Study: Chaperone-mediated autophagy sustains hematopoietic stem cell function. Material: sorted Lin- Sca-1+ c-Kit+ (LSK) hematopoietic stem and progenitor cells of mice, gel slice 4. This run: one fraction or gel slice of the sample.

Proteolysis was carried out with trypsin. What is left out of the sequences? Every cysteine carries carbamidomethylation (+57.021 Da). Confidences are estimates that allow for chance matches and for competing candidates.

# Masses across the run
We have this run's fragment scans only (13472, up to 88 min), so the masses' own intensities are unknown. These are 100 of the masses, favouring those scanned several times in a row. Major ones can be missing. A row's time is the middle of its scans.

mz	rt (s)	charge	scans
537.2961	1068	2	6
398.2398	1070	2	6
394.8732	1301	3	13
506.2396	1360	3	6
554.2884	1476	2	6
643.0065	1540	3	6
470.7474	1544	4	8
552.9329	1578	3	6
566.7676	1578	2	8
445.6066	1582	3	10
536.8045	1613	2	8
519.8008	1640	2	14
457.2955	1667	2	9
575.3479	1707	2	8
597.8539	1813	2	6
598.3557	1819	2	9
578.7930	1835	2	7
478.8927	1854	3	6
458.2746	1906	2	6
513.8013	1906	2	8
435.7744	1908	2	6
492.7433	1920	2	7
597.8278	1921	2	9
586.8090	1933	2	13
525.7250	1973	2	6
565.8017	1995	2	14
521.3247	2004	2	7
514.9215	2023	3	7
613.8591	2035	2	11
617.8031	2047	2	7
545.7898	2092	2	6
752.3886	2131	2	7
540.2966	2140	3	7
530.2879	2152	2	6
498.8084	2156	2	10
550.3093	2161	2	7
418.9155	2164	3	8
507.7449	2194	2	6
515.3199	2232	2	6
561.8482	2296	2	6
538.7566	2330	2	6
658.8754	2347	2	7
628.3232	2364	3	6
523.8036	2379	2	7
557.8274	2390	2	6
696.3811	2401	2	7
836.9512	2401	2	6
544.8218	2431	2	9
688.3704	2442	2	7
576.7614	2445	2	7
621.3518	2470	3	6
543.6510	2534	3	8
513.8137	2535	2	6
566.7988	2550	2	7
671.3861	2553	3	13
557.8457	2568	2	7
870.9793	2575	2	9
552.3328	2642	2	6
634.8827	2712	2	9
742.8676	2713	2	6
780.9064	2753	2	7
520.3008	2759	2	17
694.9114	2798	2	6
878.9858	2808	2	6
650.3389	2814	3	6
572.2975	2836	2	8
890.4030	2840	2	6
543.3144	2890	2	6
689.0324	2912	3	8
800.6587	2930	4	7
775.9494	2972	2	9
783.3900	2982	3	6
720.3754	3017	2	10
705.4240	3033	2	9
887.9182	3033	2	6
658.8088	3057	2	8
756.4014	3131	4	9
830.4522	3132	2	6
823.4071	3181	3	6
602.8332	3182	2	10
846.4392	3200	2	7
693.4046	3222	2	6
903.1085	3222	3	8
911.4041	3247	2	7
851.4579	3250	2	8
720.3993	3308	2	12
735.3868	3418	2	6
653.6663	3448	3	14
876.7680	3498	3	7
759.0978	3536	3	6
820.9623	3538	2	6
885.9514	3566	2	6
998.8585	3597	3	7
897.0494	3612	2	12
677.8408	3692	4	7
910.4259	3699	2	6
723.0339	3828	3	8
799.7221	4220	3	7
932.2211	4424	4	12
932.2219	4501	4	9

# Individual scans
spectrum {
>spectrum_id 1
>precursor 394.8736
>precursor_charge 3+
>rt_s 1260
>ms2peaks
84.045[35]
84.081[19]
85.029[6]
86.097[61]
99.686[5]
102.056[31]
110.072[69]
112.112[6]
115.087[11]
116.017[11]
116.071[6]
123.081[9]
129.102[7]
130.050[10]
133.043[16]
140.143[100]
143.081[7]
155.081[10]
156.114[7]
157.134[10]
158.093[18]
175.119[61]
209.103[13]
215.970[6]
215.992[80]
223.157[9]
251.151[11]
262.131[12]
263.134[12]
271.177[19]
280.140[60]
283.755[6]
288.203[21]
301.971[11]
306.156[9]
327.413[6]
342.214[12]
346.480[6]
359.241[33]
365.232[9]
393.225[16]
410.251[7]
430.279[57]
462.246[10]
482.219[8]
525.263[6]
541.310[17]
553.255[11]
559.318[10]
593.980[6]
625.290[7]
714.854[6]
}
Best match: AAHLCAEAALR (confidence 99%)
Source protein: Proliferation-associated protein 2G4 (Pa2g4, P50580)
What each peak is:
| m/z | ion |
|---|---|
| 84.05 | imm(E-H2O) |
| 86.10 | imm(L/I) |
| 102.06 | imm(E) |
| 110.07 | imm(H) |
| 115.09 | a2 |
| 133.04 | imm(C(cam)) |
| 143.08 | b2 |
| 158.09 | y1-NH3 |
| 175.12 | y1 |
| 209.10 | int. AH |
| 223.16 | int. HL-CO |
| 251.15 | int. HL |
| 262.13 | b3-H2O |
| 271.18 | y2-NH3 |
| 280.14 | b3 |
| 288.20 | y2 |
| 342.21 | y3-NH3 |
| 359.24 | y3 |
| 365.23 | a4 |
| 393.23 | b4 |
| 430.28 | y4 |
| 482.22 | int. AHLC |
| 525.26 | a5 |
| 541.31 | y5-H2O |
| 553.26 | b5 |
| 559.32 | y5 |

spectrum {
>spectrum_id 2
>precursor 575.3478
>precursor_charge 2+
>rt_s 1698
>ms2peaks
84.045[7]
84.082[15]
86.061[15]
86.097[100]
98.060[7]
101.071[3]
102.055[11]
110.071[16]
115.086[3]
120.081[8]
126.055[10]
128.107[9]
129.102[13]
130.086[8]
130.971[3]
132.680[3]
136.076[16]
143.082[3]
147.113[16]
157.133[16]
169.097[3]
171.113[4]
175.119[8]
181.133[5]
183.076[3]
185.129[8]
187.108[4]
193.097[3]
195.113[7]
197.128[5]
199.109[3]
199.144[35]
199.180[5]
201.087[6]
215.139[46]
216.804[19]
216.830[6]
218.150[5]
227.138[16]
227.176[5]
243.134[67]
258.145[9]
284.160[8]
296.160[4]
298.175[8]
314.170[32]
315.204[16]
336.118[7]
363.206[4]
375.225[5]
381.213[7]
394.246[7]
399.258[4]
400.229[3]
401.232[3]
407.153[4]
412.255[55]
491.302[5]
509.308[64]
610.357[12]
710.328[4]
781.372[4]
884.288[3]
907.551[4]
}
Best match: LEAIITPPPAK (confidence 99%)
Source protein: Core histone macro-H2A.1 (Macroh2a1, Q9QZQ8)
What each peak is:
| m/z | ion |
|---|---|
| 84.05 | imm(E-H2O) |
| 84.08 | imm(K-NH3) |
| 86.10 | imm(L/I) |
| 102.06 | imm(E) |
| 129.10 | y1-H2O |
| 130.09 | y1-NH3 |
| 147.11 | y1 |
| 157.13 | int. AI-CO |
| 169.10 | int. PA |
| 171.11 | int. TP-CO |
| 183.08 | int. EA-H2O |
| 185.13 | int. AI |
| 195.11 | int. PP |
| 199.11 | int. TP |
| 199.18 | int. II-CO |
| 201.09 | int. EA |
| 215.14 | a2 |
| 218.15 | y2 |
| 227.18 | int. II |
| 243.13 | b2 |
| 296.16 | b3-H2O |
| 298.18 | y3-NH3 |
| 314.17 | b3 |
| 315.20 | y3 |
| 363.21 | int. PPPA |
| 394.25 | y4-H2O |
| 399.26 | int. AIIT |
| 412.26 | y4 |
| 509.31 | y5 |
| 610.36 | y6 |

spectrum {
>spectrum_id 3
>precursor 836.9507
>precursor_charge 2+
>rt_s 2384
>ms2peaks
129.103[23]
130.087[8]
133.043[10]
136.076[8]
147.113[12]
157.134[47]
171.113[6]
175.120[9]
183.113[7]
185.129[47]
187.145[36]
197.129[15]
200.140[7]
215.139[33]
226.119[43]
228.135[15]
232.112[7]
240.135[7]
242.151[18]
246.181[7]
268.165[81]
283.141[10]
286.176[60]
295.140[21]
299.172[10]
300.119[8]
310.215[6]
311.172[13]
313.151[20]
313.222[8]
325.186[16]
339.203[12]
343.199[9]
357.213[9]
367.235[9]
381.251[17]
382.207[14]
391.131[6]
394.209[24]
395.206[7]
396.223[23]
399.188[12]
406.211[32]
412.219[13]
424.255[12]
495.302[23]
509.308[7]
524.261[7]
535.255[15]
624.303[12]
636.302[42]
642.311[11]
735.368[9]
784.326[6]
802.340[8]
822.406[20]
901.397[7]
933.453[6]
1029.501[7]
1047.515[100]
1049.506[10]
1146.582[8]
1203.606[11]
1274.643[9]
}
Best match: AITIAGVPQSVTECVK (confidence 99%)
Source protein: Poly(rC)-binding protein 1 (Pcbp1, P60335)
What each peak is:
| m/z | ion |
|---|---|
| 129.10 | y1-H2O |
| 130.09 | y1-NH3 |
| 133.04 | imm(C(cam)) |
| 147.11 | y1 |
| 157.13 | a2 |
| 185.13 | b2 |
| 187.15 | int. IT-CO |
| 197.13 | int. VP |
| 215.14 | int. IT |
| 226.12 | int. PQ |
| 228.14 | int. AGV |
| 242.15 | int. IAG |
| 246.18 | y2 |
| 268.17 | b3-H2O |
| 286.18 | b3 |
| 295.14 | int. PQS-H2O |
| 313.15 | int. PQS |
| 325.19 | int. VPQ |
| 343.20 | int. TIAG |
| 381.25 | b4-H2O |
| 382.21 | int. GVPQ |
| 391.13 | int. TEC |
| 406.21 | y3 |
| 412.22 | int. VPQS |
| 509.31 | b6-H2O |
| 524.26 | y9++ |
| 535.26 | y4 |
| 636.30 | y5 |
| 642.31 | int. PQSVTE |
| 735.37 | y6 |
| 822.41 | y7 |
| 1029.50 | y9-H2O |
| 1047.52 | y9 |
| 1146.58 | y10 |
| 1203.61 | y11 |
| 1274.64 | y12 |

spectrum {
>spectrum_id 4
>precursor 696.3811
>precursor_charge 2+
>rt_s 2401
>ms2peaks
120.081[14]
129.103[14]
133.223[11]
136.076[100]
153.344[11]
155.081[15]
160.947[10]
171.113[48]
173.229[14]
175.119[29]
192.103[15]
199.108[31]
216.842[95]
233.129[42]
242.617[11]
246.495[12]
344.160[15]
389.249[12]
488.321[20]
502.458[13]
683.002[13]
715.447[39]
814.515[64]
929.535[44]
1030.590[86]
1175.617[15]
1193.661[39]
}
Best match: TPYTDVNIVTIR (confidence 99%)
Source protein: Isocitrate dehydrogenase [NAD] subunit alpha, mitochondrial (Idh3a, Q9D6R2)
What each peak is:
| m/z | ion |
|---|---|
| 136.08 | imm(Y) |
| 171.11 | a2 |
| 175.12 | y1 |
| 199.11 | b2 |
| 344.16 | b3-H2O |
| 389.25 | y3 |
| 488.32 | y4 |
| 715.45 | y6 |
| 814.52 | y7 |
| 929.54 | y8 |
| 1030.59 | y9 |
| 1193.66 | y10 |

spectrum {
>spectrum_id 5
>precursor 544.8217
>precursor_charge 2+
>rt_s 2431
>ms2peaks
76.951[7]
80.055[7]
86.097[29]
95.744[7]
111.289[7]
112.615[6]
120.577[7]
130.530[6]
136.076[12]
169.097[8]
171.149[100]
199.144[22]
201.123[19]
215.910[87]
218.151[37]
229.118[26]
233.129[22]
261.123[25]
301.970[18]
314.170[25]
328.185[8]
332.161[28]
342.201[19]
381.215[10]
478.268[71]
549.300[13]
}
Best match: VVDLLAPYAK (confidence 99%)
Source protein: ATP synthase F(1) complex catalytic subunit beta, mitochondrial (Atp5f1b, P56480)
What each peak is:
| m/z | ion |
|---|---|
| 86.10 | imm(L/I) |
| 136.08 | imm(Y) |
| 169.10 | int. AP |
| 171.15 | a2 |
| 199.14 | b2 |
| 201.12 | y2-NH3 |
| 218.15 | y2 |
| 229.12 | int. DL |
| 233.13 | int. PY-CO |
| 261.12 | int. PY |
| 314.17 | b3 |
| 328.19 | int. VDL |
| 332.16 | int. APY |
| 342.20 | int. DLL |
| 381.22 | y3 |
| 478.27 | y4 |
| 549.30 | y5 |

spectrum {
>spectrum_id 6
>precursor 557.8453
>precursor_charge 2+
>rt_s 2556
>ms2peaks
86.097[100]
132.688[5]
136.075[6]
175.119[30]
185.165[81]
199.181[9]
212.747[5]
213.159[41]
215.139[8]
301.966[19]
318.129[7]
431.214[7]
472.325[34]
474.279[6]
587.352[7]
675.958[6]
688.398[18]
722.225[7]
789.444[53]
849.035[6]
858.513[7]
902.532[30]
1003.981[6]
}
Best match: VLITTDLLAR (confidence 99%)
Source protein: Eukaryotic initiation factor 4A-I (Eif4a1, P60843) (or a close relative)
What each peak is:
| m/z | ion |
|---|---|
| 86.10 | imm(L/I) |
| 175.12 | y1 |
| 185.17 | a2 |
| 213.16 | b2 |
| 215.14 | int. IT |
| 318.13 | int. TTD |
| 431.21 | int. ITTD |
| 472.33 | y4 |
| 587.35 | y5 |
| 688.40 | y6 |
| 789.44 | y7 |
| 902.53 | y8 |

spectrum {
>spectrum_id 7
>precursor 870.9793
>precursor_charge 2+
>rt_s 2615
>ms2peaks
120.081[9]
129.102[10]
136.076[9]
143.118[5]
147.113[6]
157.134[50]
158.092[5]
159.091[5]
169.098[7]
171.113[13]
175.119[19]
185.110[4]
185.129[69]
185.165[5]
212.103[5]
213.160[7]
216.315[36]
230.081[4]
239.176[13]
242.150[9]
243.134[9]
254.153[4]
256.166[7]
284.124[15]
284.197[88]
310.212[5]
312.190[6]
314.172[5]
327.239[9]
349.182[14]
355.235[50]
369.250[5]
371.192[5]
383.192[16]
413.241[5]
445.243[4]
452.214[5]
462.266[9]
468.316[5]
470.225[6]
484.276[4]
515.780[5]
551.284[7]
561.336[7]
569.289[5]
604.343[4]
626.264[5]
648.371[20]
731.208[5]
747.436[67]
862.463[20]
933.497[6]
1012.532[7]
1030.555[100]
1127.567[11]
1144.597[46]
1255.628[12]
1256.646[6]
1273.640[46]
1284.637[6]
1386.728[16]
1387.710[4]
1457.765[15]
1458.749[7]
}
Best match: AIVAIENPADVSVISSR (confidence 99%)
Source protein: Small ribosomal subunit protein uS2 (Rpsa, P14206)
What each peak is:
| m/z | ion |
|---|---|
| 143.12 | int. VA-CO |
| 157.13 | a2 |
| 158.09 | y1-NH3 |
| 169.10 | int. PA |
| 171.11 | int. VA |
| 175.12 | y1 |
| 185.13 | b2 |
| 185.17 | int. IV-CO |
| 212.10 | int. NP |
| 213.16 | int. IV |
| 243.13 | int. IE |
| 284.12 | int. PAD |
| 284.20 | b3 |
| 314.17 | int. AIE |
| 327.24 | a4 |
| 349.18 | y3 |
| 355.24 | b4 |
| 383.19 | int. PADV |
| 413.24 | int. VAIE |
| 445.24 | y4-NH3 |
| 462.27 | y4 |
| 468.32 | b5 |
| 470.23 | int. PADVS |
| 515.78 | y10++ |
| 561.34 | y5 |
| 569.29 | int. PADVSV |
| 648.37 | y6 |
| 747.44 | y7 |
| 862.46 | y8 |
| 933.50 | y9 |
| 1030.56 | y10 |
| 1127.57 | y11-NH3 |
| 1144.60 | y11 |
| 1255.63 | y12-H2O |
| 1273.64 | y12 |
| 1386.73 | y13 |
| 1457.77 | y14 |

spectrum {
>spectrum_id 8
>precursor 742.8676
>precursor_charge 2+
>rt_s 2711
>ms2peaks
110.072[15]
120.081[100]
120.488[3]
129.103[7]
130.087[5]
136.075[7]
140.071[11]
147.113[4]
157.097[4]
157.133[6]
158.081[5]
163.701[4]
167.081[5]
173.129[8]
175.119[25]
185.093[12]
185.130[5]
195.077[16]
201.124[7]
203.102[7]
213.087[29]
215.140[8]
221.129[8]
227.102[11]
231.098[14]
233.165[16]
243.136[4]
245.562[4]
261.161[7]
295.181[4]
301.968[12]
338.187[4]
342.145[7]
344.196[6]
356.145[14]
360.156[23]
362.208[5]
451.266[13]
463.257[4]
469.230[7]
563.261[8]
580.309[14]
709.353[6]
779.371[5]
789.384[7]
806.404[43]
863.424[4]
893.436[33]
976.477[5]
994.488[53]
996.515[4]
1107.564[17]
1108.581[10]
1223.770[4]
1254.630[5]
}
Best match: ETFLTSPEELYR (confidence 99%)
Source protein: Activator of 90 kDa heat shock protein ATPase homolog 1 (Ahsa1, Q8BK64)
What each peak is:
| m/z | ion |
|---|---|
| 120.08 | imm(F) |
| 136.08 | imm(Y) |
| 157.10 | int. SP-CO |
| 167.08 | int. SP-H2O |
| 175.12 | y1 |
| 185.09 | int. SP |
| 203.10 | a2 |
| 213.09 | b2-H2O |
| 215.14 | int. LT |
| 227.10 | int. PE |
| 231.10 | b2 |
| 233.17 | int. FL-CO |
| 243.14 | int. EL |
| 261.16 | int. FL |
| 338.19 | y2 |
| 344.20 | int. TFL-H2O |
| 356.15 | int. PEE |
| 360.16 | b3-H2O |
| 362.21 | int. TFL |
| 451.27 | y3 |
| 463.26 | int. TFLT |
| 469.23 | int. PEEL |
| 580.31 | y4 |
| 709.35 | y5 |
| 789.38 | y6-NH3 |
| 806.40 | y6 |
| 893.44 | y7 |
| 976.48 | y8-H2O |
| 994.49 | y8 |
| 1107.56 | y9 |
| 1254.63 | y10 |

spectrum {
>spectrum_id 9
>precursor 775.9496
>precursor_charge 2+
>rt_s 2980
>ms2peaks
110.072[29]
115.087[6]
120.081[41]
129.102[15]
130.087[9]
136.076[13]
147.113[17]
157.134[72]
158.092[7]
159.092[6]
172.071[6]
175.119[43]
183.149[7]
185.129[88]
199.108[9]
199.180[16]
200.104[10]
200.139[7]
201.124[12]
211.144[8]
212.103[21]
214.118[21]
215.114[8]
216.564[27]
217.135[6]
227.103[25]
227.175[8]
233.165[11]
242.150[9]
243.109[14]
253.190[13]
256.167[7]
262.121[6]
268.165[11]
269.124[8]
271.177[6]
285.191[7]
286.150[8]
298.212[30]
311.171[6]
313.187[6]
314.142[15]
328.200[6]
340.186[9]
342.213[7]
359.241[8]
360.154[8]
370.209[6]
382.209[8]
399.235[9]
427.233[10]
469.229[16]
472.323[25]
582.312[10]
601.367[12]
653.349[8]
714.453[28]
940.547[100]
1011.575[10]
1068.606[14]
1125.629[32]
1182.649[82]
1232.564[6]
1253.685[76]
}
Best match: ALIAGGGAPEIELALR (confidence 99%)
Source protein: T-complex protein 1 subunit delta (Cct4, P80315)
What each peak is:
| m/z | ion |
|---|---|
| 157.13 | a2 |
| 158.09 | y1-NH3 |
| 172.07 | int. GGG |
| 175.12 | y1 |
| 185.13 | b2 |
| 199.11 | int. PE-CO |
| 199.18 | int. LI-CO |
| 227.10 | int. PE |
| 227.18 | int. LI |
| 242.15 | int. IAG |
| 243.11 | int. AGGG |
| 271.18 | y2-NH3 |
| 298.21 | b3 |
| 340.19 | int. PEI |
| 342.21 | y3-NH3 |
| 359.24 | y3 |
| 469.23 | int. PEIE |
| 472.32 | y4 |
| 582.31 | int. PEIEL |
| 601.37 | y5 |
| 653.35 | int. PEIELA |
| 714.45 | y6 |
| 940.55 | y8 |
| 1011.58 | y9 |
| 1068.61 | y10 |
| 1125.63 | y11 |
| 1182.65 | y12 |
| 1253.69 | y13 |

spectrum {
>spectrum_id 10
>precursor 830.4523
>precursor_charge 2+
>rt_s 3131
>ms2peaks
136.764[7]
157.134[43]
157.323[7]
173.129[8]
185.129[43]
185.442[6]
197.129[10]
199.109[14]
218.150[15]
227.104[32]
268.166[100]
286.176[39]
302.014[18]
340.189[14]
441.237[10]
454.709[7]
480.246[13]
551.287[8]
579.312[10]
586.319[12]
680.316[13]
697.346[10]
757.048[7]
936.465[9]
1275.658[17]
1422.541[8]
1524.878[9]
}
Best match: ALTVPELTQQVFDAK (confidence 99%)
Source protein: Tubulin beta-5 chain (Tubb5, P99024)
What each peak is:
| m/z | ion |
|---|---|
| 157.13 | a2 |
| 185.13 | b2 |
| 197.13 | int. VP |
| 199.11 | int. PE-CO |
| 218.15 | y2 |
| 227.10 | int. PE |
| 268.17 | b3-H2O |
| 286.18 | b3 |
| 340.19 | int. PEL |
| 441.24 | int. PELT |
| 480.25 | y4 |
| 579.31 | y5 |
| 936.47 | y8 |
| 1275.66 | y11 |

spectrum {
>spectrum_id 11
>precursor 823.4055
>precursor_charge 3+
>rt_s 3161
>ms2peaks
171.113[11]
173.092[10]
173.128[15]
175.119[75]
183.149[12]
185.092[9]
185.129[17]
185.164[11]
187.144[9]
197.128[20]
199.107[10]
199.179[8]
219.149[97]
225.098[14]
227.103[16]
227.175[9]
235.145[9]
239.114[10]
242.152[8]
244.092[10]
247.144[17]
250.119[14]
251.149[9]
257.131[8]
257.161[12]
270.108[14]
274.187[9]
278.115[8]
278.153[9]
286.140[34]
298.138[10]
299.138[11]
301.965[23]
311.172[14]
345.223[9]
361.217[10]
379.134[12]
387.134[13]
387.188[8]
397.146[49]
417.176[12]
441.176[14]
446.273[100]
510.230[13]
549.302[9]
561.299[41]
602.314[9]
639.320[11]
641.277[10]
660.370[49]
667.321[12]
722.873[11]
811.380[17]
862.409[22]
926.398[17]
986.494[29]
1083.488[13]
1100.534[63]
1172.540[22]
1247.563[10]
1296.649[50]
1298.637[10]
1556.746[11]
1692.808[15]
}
Best match: FVDGLMIHSGDPVNYYVDTAVR (confidence 99%)
Source protein: Small ribosomal subunit protein uS3 (Rps3, P62908)
What each peak is:
| m/z | ion |
|---|---|
| 171.11 | int. GL |
| 173.09 | int. TA |
| 175.12 | y1 |
| 197.13 | int. PV |
| 219.15 | a2 |
| 225.10 | int. HS |
| 247.14 | b2 |
| 250.12 | int. NY-CO |
| 251.15 | int. IH |
| 257.16 | y2-NH3 |
| 270.11 | int. GDP |
| 274.19 | y2 |
| 278.12 | int. NY |
| 286.14 | int. DGL |
| 311.17 | int. PVN |
| 345.22 | y3 |
| 387.19 | int. VDTA |
| 397.15 | int. HSGD |
| 441.18 | int. NYY |
| 446.27 | y4 |
| 561.30 | y5 |
| 660.37 | y6 |
| 986.49 | y8 |
| 1100.53 | y9 |
| 1172.54 | b11 |
| 1296.65 | y11 |
| 1692.81 | y15 |

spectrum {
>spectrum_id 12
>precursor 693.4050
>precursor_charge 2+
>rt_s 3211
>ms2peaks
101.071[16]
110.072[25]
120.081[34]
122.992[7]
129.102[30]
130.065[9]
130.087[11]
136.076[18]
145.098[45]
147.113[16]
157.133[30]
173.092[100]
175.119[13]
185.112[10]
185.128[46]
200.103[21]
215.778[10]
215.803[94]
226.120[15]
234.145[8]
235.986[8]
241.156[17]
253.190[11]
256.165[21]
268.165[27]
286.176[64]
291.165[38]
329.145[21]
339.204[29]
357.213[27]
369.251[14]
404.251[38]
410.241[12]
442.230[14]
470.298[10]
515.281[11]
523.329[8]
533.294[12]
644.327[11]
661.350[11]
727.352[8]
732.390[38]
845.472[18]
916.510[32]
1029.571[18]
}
Best match: TALALAIAQELGSK (confidence 99%)
Source protein: RuvB-like 1 (Ruvbl1, P60122)
What each peak is:
| m/z | ion |
|---|---|
| 101.07 | imm(Q) |
| 129.10 | y1-H2O |
| 130.09 | y1-NH3 |
| 145.10 | a2 |
| 147.11 | y1 |
| 157.13 | int. AL-CO |
| 173.09 | b2 |
| 185.13 | int. AL |
| 200.10 | int. AQ |
| 234.15 | y2 |
| 256.17 | int. ALA |
| 268.17 | b3-H2O |
| 286.18 | b3 |
| 291.17 | y3 |
| 329.15 | int. AQE |
| 339.20 | b4-H2O |
| 357.21 | b4 |
| 369.25 | int. ALAL |
| 404.25 | y4 |
| 442.23 | int. IAQE |
| 470.30 | b5 |
| 515.28 | y5-H2O |
| 523.33 | b6-H2O |
| 533.29 | y5 |
| 644.33 | y6-NH3 |
| 661.35 | y6 |
| 732.39 | y7 |
| 845.47 | y8 |
| 916.51 | y9 |

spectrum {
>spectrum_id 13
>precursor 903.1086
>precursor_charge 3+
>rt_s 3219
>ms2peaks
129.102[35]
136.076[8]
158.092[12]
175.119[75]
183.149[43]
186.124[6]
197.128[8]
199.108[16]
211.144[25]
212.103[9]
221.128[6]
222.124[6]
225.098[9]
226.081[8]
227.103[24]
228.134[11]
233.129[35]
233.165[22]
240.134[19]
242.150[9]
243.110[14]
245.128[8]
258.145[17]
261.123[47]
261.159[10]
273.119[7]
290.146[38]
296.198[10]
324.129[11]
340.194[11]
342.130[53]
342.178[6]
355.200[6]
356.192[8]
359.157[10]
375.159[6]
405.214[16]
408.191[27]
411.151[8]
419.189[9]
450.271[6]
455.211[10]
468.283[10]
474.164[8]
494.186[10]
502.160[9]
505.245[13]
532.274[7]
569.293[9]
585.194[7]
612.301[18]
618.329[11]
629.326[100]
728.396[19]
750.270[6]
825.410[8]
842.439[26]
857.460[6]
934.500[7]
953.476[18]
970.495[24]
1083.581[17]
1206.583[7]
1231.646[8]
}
Best match: EKPYFPIPEDCTFIQNVPLEDR (confidence 99%)
Source protein: Heterogeneous nuclear ribonucleoprotein U (Hnrnpu, Q8VEK3)
What each peak is:
| m/z | ion |
|---|---|
| 136.08 | imm(Y) |
| 158.09 | y1-NH3 |
| 175.12 | y1 |
| 183.15 | int. PI-CO |
| 197.13 | int. VP |
| 199.11 | int. PE-CO |
| 211.14 | int. PI |
| 227.10 | int. PE |
| 233.13 | int. PY-CO |
| 233.17 | int. FI-CO |
| 240.13 | b2-H2O |
| 242.15 | int. IQ |
| 243.11 | int. QN |
| 245.13 | int. FP |
| 258.15 | b2 |
| 261.12 | int. PY |
| 261.16 | int. FI |
| 273.12 | y2-NH3 |
| 290.15 | y2 |
| 342.13 | int. PED |
| 342.18 | int. QNV |
| 355.20 | b3 |
| 356.19 | int. IQN |
| 408.19 | int. PYF |
| 419.19 | y3 |
| 455.21 | int. IPED |
| 502.16 | int. PEDC |
| 505.25 | int. PYFP |
| 532.27 | y4 |
| 612.30 | y5-NH3 |
| 618.33 | int. PYFPI |
| 629.33 | y5 |
| 728.40 | y6 |
| 825.41 | y7-NH3 |
| 842.44 | y7 |
| 857.46 | b7-H2O |
| 953.48 | y8-NH3 |
| 970.50 | y8 |
| 1083.58 | y9 |

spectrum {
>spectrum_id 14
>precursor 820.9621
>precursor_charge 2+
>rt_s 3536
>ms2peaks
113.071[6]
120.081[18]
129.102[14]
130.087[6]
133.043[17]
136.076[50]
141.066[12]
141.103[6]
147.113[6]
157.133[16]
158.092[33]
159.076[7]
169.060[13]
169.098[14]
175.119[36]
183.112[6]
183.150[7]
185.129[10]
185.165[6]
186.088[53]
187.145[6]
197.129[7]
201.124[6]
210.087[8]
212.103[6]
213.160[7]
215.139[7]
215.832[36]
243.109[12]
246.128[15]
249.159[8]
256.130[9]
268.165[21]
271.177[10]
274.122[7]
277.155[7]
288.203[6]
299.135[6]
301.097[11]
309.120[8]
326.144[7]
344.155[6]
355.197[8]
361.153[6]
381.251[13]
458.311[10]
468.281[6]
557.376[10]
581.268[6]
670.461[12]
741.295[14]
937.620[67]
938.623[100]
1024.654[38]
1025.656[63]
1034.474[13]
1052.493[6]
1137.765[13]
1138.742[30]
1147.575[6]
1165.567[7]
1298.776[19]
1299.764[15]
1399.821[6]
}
Best match: NAGTCLSPAVIVGLLR (confidence 99%)
Source protein: D-3-phosphoglycerate dehydrogenase (Phgdh, Q61753)
What each peak is:
| m/z | ion |
|---|---|
| 133.04 | imm(C(cam)) |
| 158.09 | a2 |
| 169.06 | b2-NH3 |
| 175.12 | y1 |
| 186.09 | b2 |
| 243.11 | b3 |
| 256.13 | int. SPA |
| 268.17 | int. PAV |
| 271.18 | y2-NH3 |
| 288.20 | y2 |
| 326.14 | b4-H2O |
| 344.16 | b4 |
| 355.20 | int. SPAV |
| 361.15 | int. CLS |
| 381.25 | int. PAVI |
| 458.31 | y4 |
| 557.38 | y5 |
| 670.46 | y6 |
| 937.62 | y9 |
| 1024.65 | y10 |

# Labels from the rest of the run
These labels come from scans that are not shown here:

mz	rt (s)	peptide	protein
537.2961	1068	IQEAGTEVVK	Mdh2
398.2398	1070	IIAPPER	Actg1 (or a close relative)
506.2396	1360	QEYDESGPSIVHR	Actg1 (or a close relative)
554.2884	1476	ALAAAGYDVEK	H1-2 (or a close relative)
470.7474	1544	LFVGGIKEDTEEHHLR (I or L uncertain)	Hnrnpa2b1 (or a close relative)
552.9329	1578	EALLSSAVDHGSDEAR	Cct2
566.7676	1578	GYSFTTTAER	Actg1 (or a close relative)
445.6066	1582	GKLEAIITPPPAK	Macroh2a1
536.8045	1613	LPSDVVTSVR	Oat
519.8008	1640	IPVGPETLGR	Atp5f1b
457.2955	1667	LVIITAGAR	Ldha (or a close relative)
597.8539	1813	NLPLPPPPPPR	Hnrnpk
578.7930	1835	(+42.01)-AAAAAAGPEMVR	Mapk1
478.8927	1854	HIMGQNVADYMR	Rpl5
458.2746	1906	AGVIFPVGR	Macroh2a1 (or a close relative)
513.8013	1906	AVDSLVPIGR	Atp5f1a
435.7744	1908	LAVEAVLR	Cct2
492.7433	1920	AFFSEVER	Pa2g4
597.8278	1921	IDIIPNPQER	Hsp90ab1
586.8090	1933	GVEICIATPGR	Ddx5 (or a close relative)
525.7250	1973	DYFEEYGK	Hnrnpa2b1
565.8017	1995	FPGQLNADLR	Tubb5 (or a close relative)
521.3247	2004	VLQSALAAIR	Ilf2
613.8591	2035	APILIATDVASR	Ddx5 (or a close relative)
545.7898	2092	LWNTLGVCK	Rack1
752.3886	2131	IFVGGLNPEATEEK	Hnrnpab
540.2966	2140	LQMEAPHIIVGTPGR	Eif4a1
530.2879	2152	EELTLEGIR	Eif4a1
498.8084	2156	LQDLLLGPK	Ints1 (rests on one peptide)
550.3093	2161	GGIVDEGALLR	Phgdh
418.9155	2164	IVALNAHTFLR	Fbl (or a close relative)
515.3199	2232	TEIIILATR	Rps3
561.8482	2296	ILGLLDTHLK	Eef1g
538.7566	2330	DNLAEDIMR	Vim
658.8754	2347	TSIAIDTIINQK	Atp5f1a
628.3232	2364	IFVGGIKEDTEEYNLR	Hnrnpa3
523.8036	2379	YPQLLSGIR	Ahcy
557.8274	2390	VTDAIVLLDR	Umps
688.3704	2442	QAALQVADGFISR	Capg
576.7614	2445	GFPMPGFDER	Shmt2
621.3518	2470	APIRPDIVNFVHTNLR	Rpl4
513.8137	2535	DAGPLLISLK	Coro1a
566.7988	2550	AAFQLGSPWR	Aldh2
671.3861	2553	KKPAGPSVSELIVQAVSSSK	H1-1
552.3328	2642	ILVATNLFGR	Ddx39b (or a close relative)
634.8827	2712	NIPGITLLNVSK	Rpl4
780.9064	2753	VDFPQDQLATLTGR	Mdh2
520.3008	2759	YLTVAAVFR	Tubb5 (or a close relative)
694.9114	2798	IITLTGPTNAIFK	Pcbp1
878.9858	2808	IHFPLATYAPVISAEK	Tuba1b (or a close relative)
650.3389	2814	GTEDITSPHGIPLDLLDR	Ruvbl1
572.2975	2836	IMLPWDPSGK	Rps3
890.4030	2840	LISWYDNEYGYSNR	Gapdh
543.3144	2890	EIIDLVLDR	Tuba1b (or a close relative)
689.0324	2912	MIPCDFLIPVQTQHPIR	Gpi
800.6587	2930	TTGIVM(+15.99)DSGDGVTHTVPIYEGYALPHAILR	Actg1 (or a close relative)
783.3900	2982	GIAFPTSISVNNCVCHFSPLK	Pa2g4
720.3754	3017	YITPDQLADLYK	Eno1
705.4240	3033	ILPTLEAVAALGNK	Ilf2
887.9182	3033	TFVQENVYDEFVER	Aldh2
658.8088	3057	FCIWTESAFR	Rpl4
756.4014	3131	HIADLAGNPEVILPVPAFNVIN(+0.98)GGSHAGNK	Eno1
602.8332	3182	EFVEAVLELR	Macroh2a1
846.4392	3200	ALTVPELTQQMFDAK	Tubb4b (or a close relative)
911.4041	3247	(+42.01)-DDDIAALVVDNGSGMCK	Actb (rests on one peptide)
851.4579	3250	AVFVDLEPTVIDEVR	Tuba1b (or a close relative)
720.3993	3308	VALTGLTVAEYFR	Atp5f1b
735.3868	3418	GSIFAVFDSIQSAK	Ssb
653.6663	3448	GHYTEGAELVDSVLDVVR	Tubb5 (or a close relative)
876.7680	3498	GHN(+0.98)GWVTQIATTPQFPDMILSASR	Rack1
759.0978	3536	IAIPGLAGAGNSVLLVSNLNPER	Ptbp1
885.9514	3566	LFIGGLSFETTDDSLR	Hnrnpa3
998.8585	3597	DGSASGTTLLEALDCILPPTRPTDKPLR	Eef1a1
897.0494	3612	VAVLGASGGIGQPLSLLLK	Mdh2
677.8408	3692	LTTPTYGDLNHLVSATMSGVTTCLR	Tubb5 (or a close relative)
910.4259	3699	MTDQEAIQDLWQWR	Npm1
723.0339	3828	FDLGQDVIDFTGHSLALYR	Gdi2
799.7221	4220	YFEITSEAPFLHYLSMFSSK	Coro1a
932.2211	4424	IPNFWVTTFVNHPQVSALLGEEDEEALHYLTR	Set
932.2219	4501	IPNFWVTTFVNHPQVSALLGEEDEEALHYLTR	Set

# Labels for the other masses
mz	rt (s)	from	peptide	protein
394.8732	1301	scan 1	AAHLCAEAALR	Pa2g4
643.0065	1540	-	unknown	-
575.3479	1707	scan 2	LEAIITPPPAK	Macroh2a1
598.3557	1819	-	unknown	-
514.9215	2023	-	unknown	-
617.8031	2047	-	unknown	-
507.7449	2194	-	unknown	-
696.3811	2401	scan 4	TPYTDVNIVTIR	Idh3a
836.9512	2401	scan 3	AITIAGVPQSVTECVK	Pcbp1
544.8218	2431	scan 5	VVDLLAPYAK	Atp5f1b
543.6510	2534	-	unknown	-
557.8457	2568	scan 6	VLITTDLLAR	Eif4a1 (or a close relative)
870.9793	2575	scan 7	AIVAIENPADVSVISSR	Rpsa
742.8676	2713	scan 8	ETFLTSPEELYR	Ahsa1
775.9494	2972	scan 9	ALIAGGGAPEIELALR	Cct4
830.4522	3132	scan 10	ALTVPELTQQVFDAK	Tubb5
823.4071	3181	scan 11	FVDGLMIHSGDPVNYYVDTAVR	Rps3
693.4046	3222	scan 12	TALALAIAQELGSK	Ruvbl1
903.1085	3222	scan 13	EKPYFPIPEDCTFIQNVPLEDR	Hnrnpu
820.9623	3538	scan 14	NAGTCLSPAVIVGLLR	Phgdh

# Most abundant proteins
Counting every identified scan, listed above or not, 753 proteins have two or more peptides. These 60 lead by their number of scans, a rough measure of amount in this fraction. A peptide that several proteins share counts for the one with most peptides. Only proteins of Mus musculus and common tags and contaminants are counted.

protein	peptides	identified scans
Actin, cytoplasmic 2 (Actg1, P63260)	22	302
Elongation factor 1-alpha 1 (Eef1a1, P10126)	17	233
ATP synthase F(1) complex catalytic subunit beta, mitochondrial (Atp5f1b, P56480)	24	159
Tubulin beta-5 chain (Tubb5, P99024)	21	154
Tubulin alpha-1B chain (Tuba1b, P05213) (or a close relative)	18	148
Glyceraldehyde-3-phosphate dehydrogenase (Gapdh, P16858)	13	122
Eukaryotic initiation factor 4A-I (Eif4a1, P60843)	19	108
Core histone macro-H2A.1 (Macroh2a1, Q9QZQ8)	12	104
ATP synthase F(1) complex subunit alpha, mitochondrial (Atp5f1a, Q03265)	18	86
Alpha-enolase (Eno1, P17182)	16	80
Proliferation-associated protein 2G4 (Pa2g4, P50580)	19	70
Small ribosomal subunit protein uS2 (Rpsa, P14206)	14	69
Aldehyde dehydrogenase, mitochondrial (Aldh2, P47738)	18	65
Vimentin (Vim, P20152)	21	63
Probable ATP-dependent RNA helicase DDX5 (Ddx5, Q61656)	17	63
Heat shock protein HSP 90-beta (Hsp90ab1, P11499)	22	61
Malate dehydrogenase, mitochondrial (Mdh2, P08249)	12	61
Heterogeneous nuclear ribonucleoproteins A2/B1 (Hnrnpa2b1, O88569)	11	61
Phosphoglycerate kinase 1 (Pgk1, P09411)	18	59
Large ribosomal subunit protein uL4 (Rpl4, Q9D8E6)	13	58
Elongation factor 1-gamma (Eef1g, Q9D8N0)	17	57
Heterogeneous nuclear ribonucleoprotein K (Hnrnpk, P61979)	10	56
Rab GDP dissociation inhibitor beta (Gdi2, Q61598)	20	55
Spliceosome RNA helicase Ddx39b (Ddx39b, Q9Z1N5)	16	55
Actin-related protein 3 (Actr3, Q99JY9)	17	54
Coronin-1A (Coro1a, O89053)	13	51
T-complex protein 1 subunit beta (Cct2, P80314)	22	49
Pyruvate kinase PKM (Pkm, P52480)	21	48
Heat shock cognate 71 kDa protein (Hspa8, P63017)	17	48
Adenosylhomocysteinase (Ahcy, P50247)	16	48
Small ribosomal subunit protein uS3 (Rps3, P62908)	12	48
Small ribosomal subunit protein RACK1 (Rack1, P68040)	15	46
Heterogeneous nuclear ribonucleoprotein A3 (Hnrnpa3, Q8BG05)	13	46
Serine hydroxymethyltransferase, mitochondrial (Shmt2, Q9CZN7)	14	44
Protein SET (Set, Q9EQU5)	9	43
Bifunctional phosphoribosylaminoimidazole carboxylase/phosphoribosylaminoimidazole succinocarboxamide synthetase (Paics, Q9DCL9)	18	39
Large ribosomal subunit protein eL6 (Rpl6, P47911)	9	39
D-3-phosphoglycerate dehydrogenase (Phgdh, Q61753)	12	38
Leukocyte elastase inhibitor A (Serpinb1a, Q9D154)	13	37
Fructose-bisphosphate aldolase A (Aldoa, P05064)	11	37
T-complex protein 1 subunit theta (Cct8, P42932)	15	36
rRNA 2'-O-methyltransferase fibrillarin (Fbl, P35550)	9	36
L-lactate dehydrogenase A chain (Ldha, P06151)	12	34
Glucose-6-phosphate isomerase (Gpi, P06745)	11	34
Poly(rC)-binding protein 1 (Pcbp1, P60335)	9	34
Histone H2B type 1-C/E/G (H2bc4, Q6ZWY9) (or a close relative)	4	34
Citrate synthase, mitochondrial (Cs, Q9CZU6)	9	33
Histone H1.2 (H1-2, P15864)	6	33
Polyadenylate-binding protein 1 (Pabpc1, P29341)	14	32
Aspartate aminotransferase, mitochondrial (Got2, P05202)	12	32
Histone H1.1 (H1-1, P43275)	5	32
Cytochrome b-c1 complex subunit 2, mitochondrial (Uqcrc2, Q9DB77)	12	31
Histone H1.5 (H1-5, P43276)	6	31
Heterogeneous nuclear ribonucleoprotein U (Hnrnpu, Q8VEK3)	10	30
Interleukin enhancer-binding factor 2 (Ilf2, Q9CXY6)	10	30
Polypyrimidine tract-binding protein 1 (Ptbp1, P17225)	9	30
RuvB-like 1 (Ruvbl1, P60122)	12	29
Mitogen-activated protein kinase 1 (Mapk1, P63085)	12	29
Actin-related protein 2 (Actr2, P61161)	10	29
Large ribosomal subunit protein uL10 (Rplp0, P14869)	9	29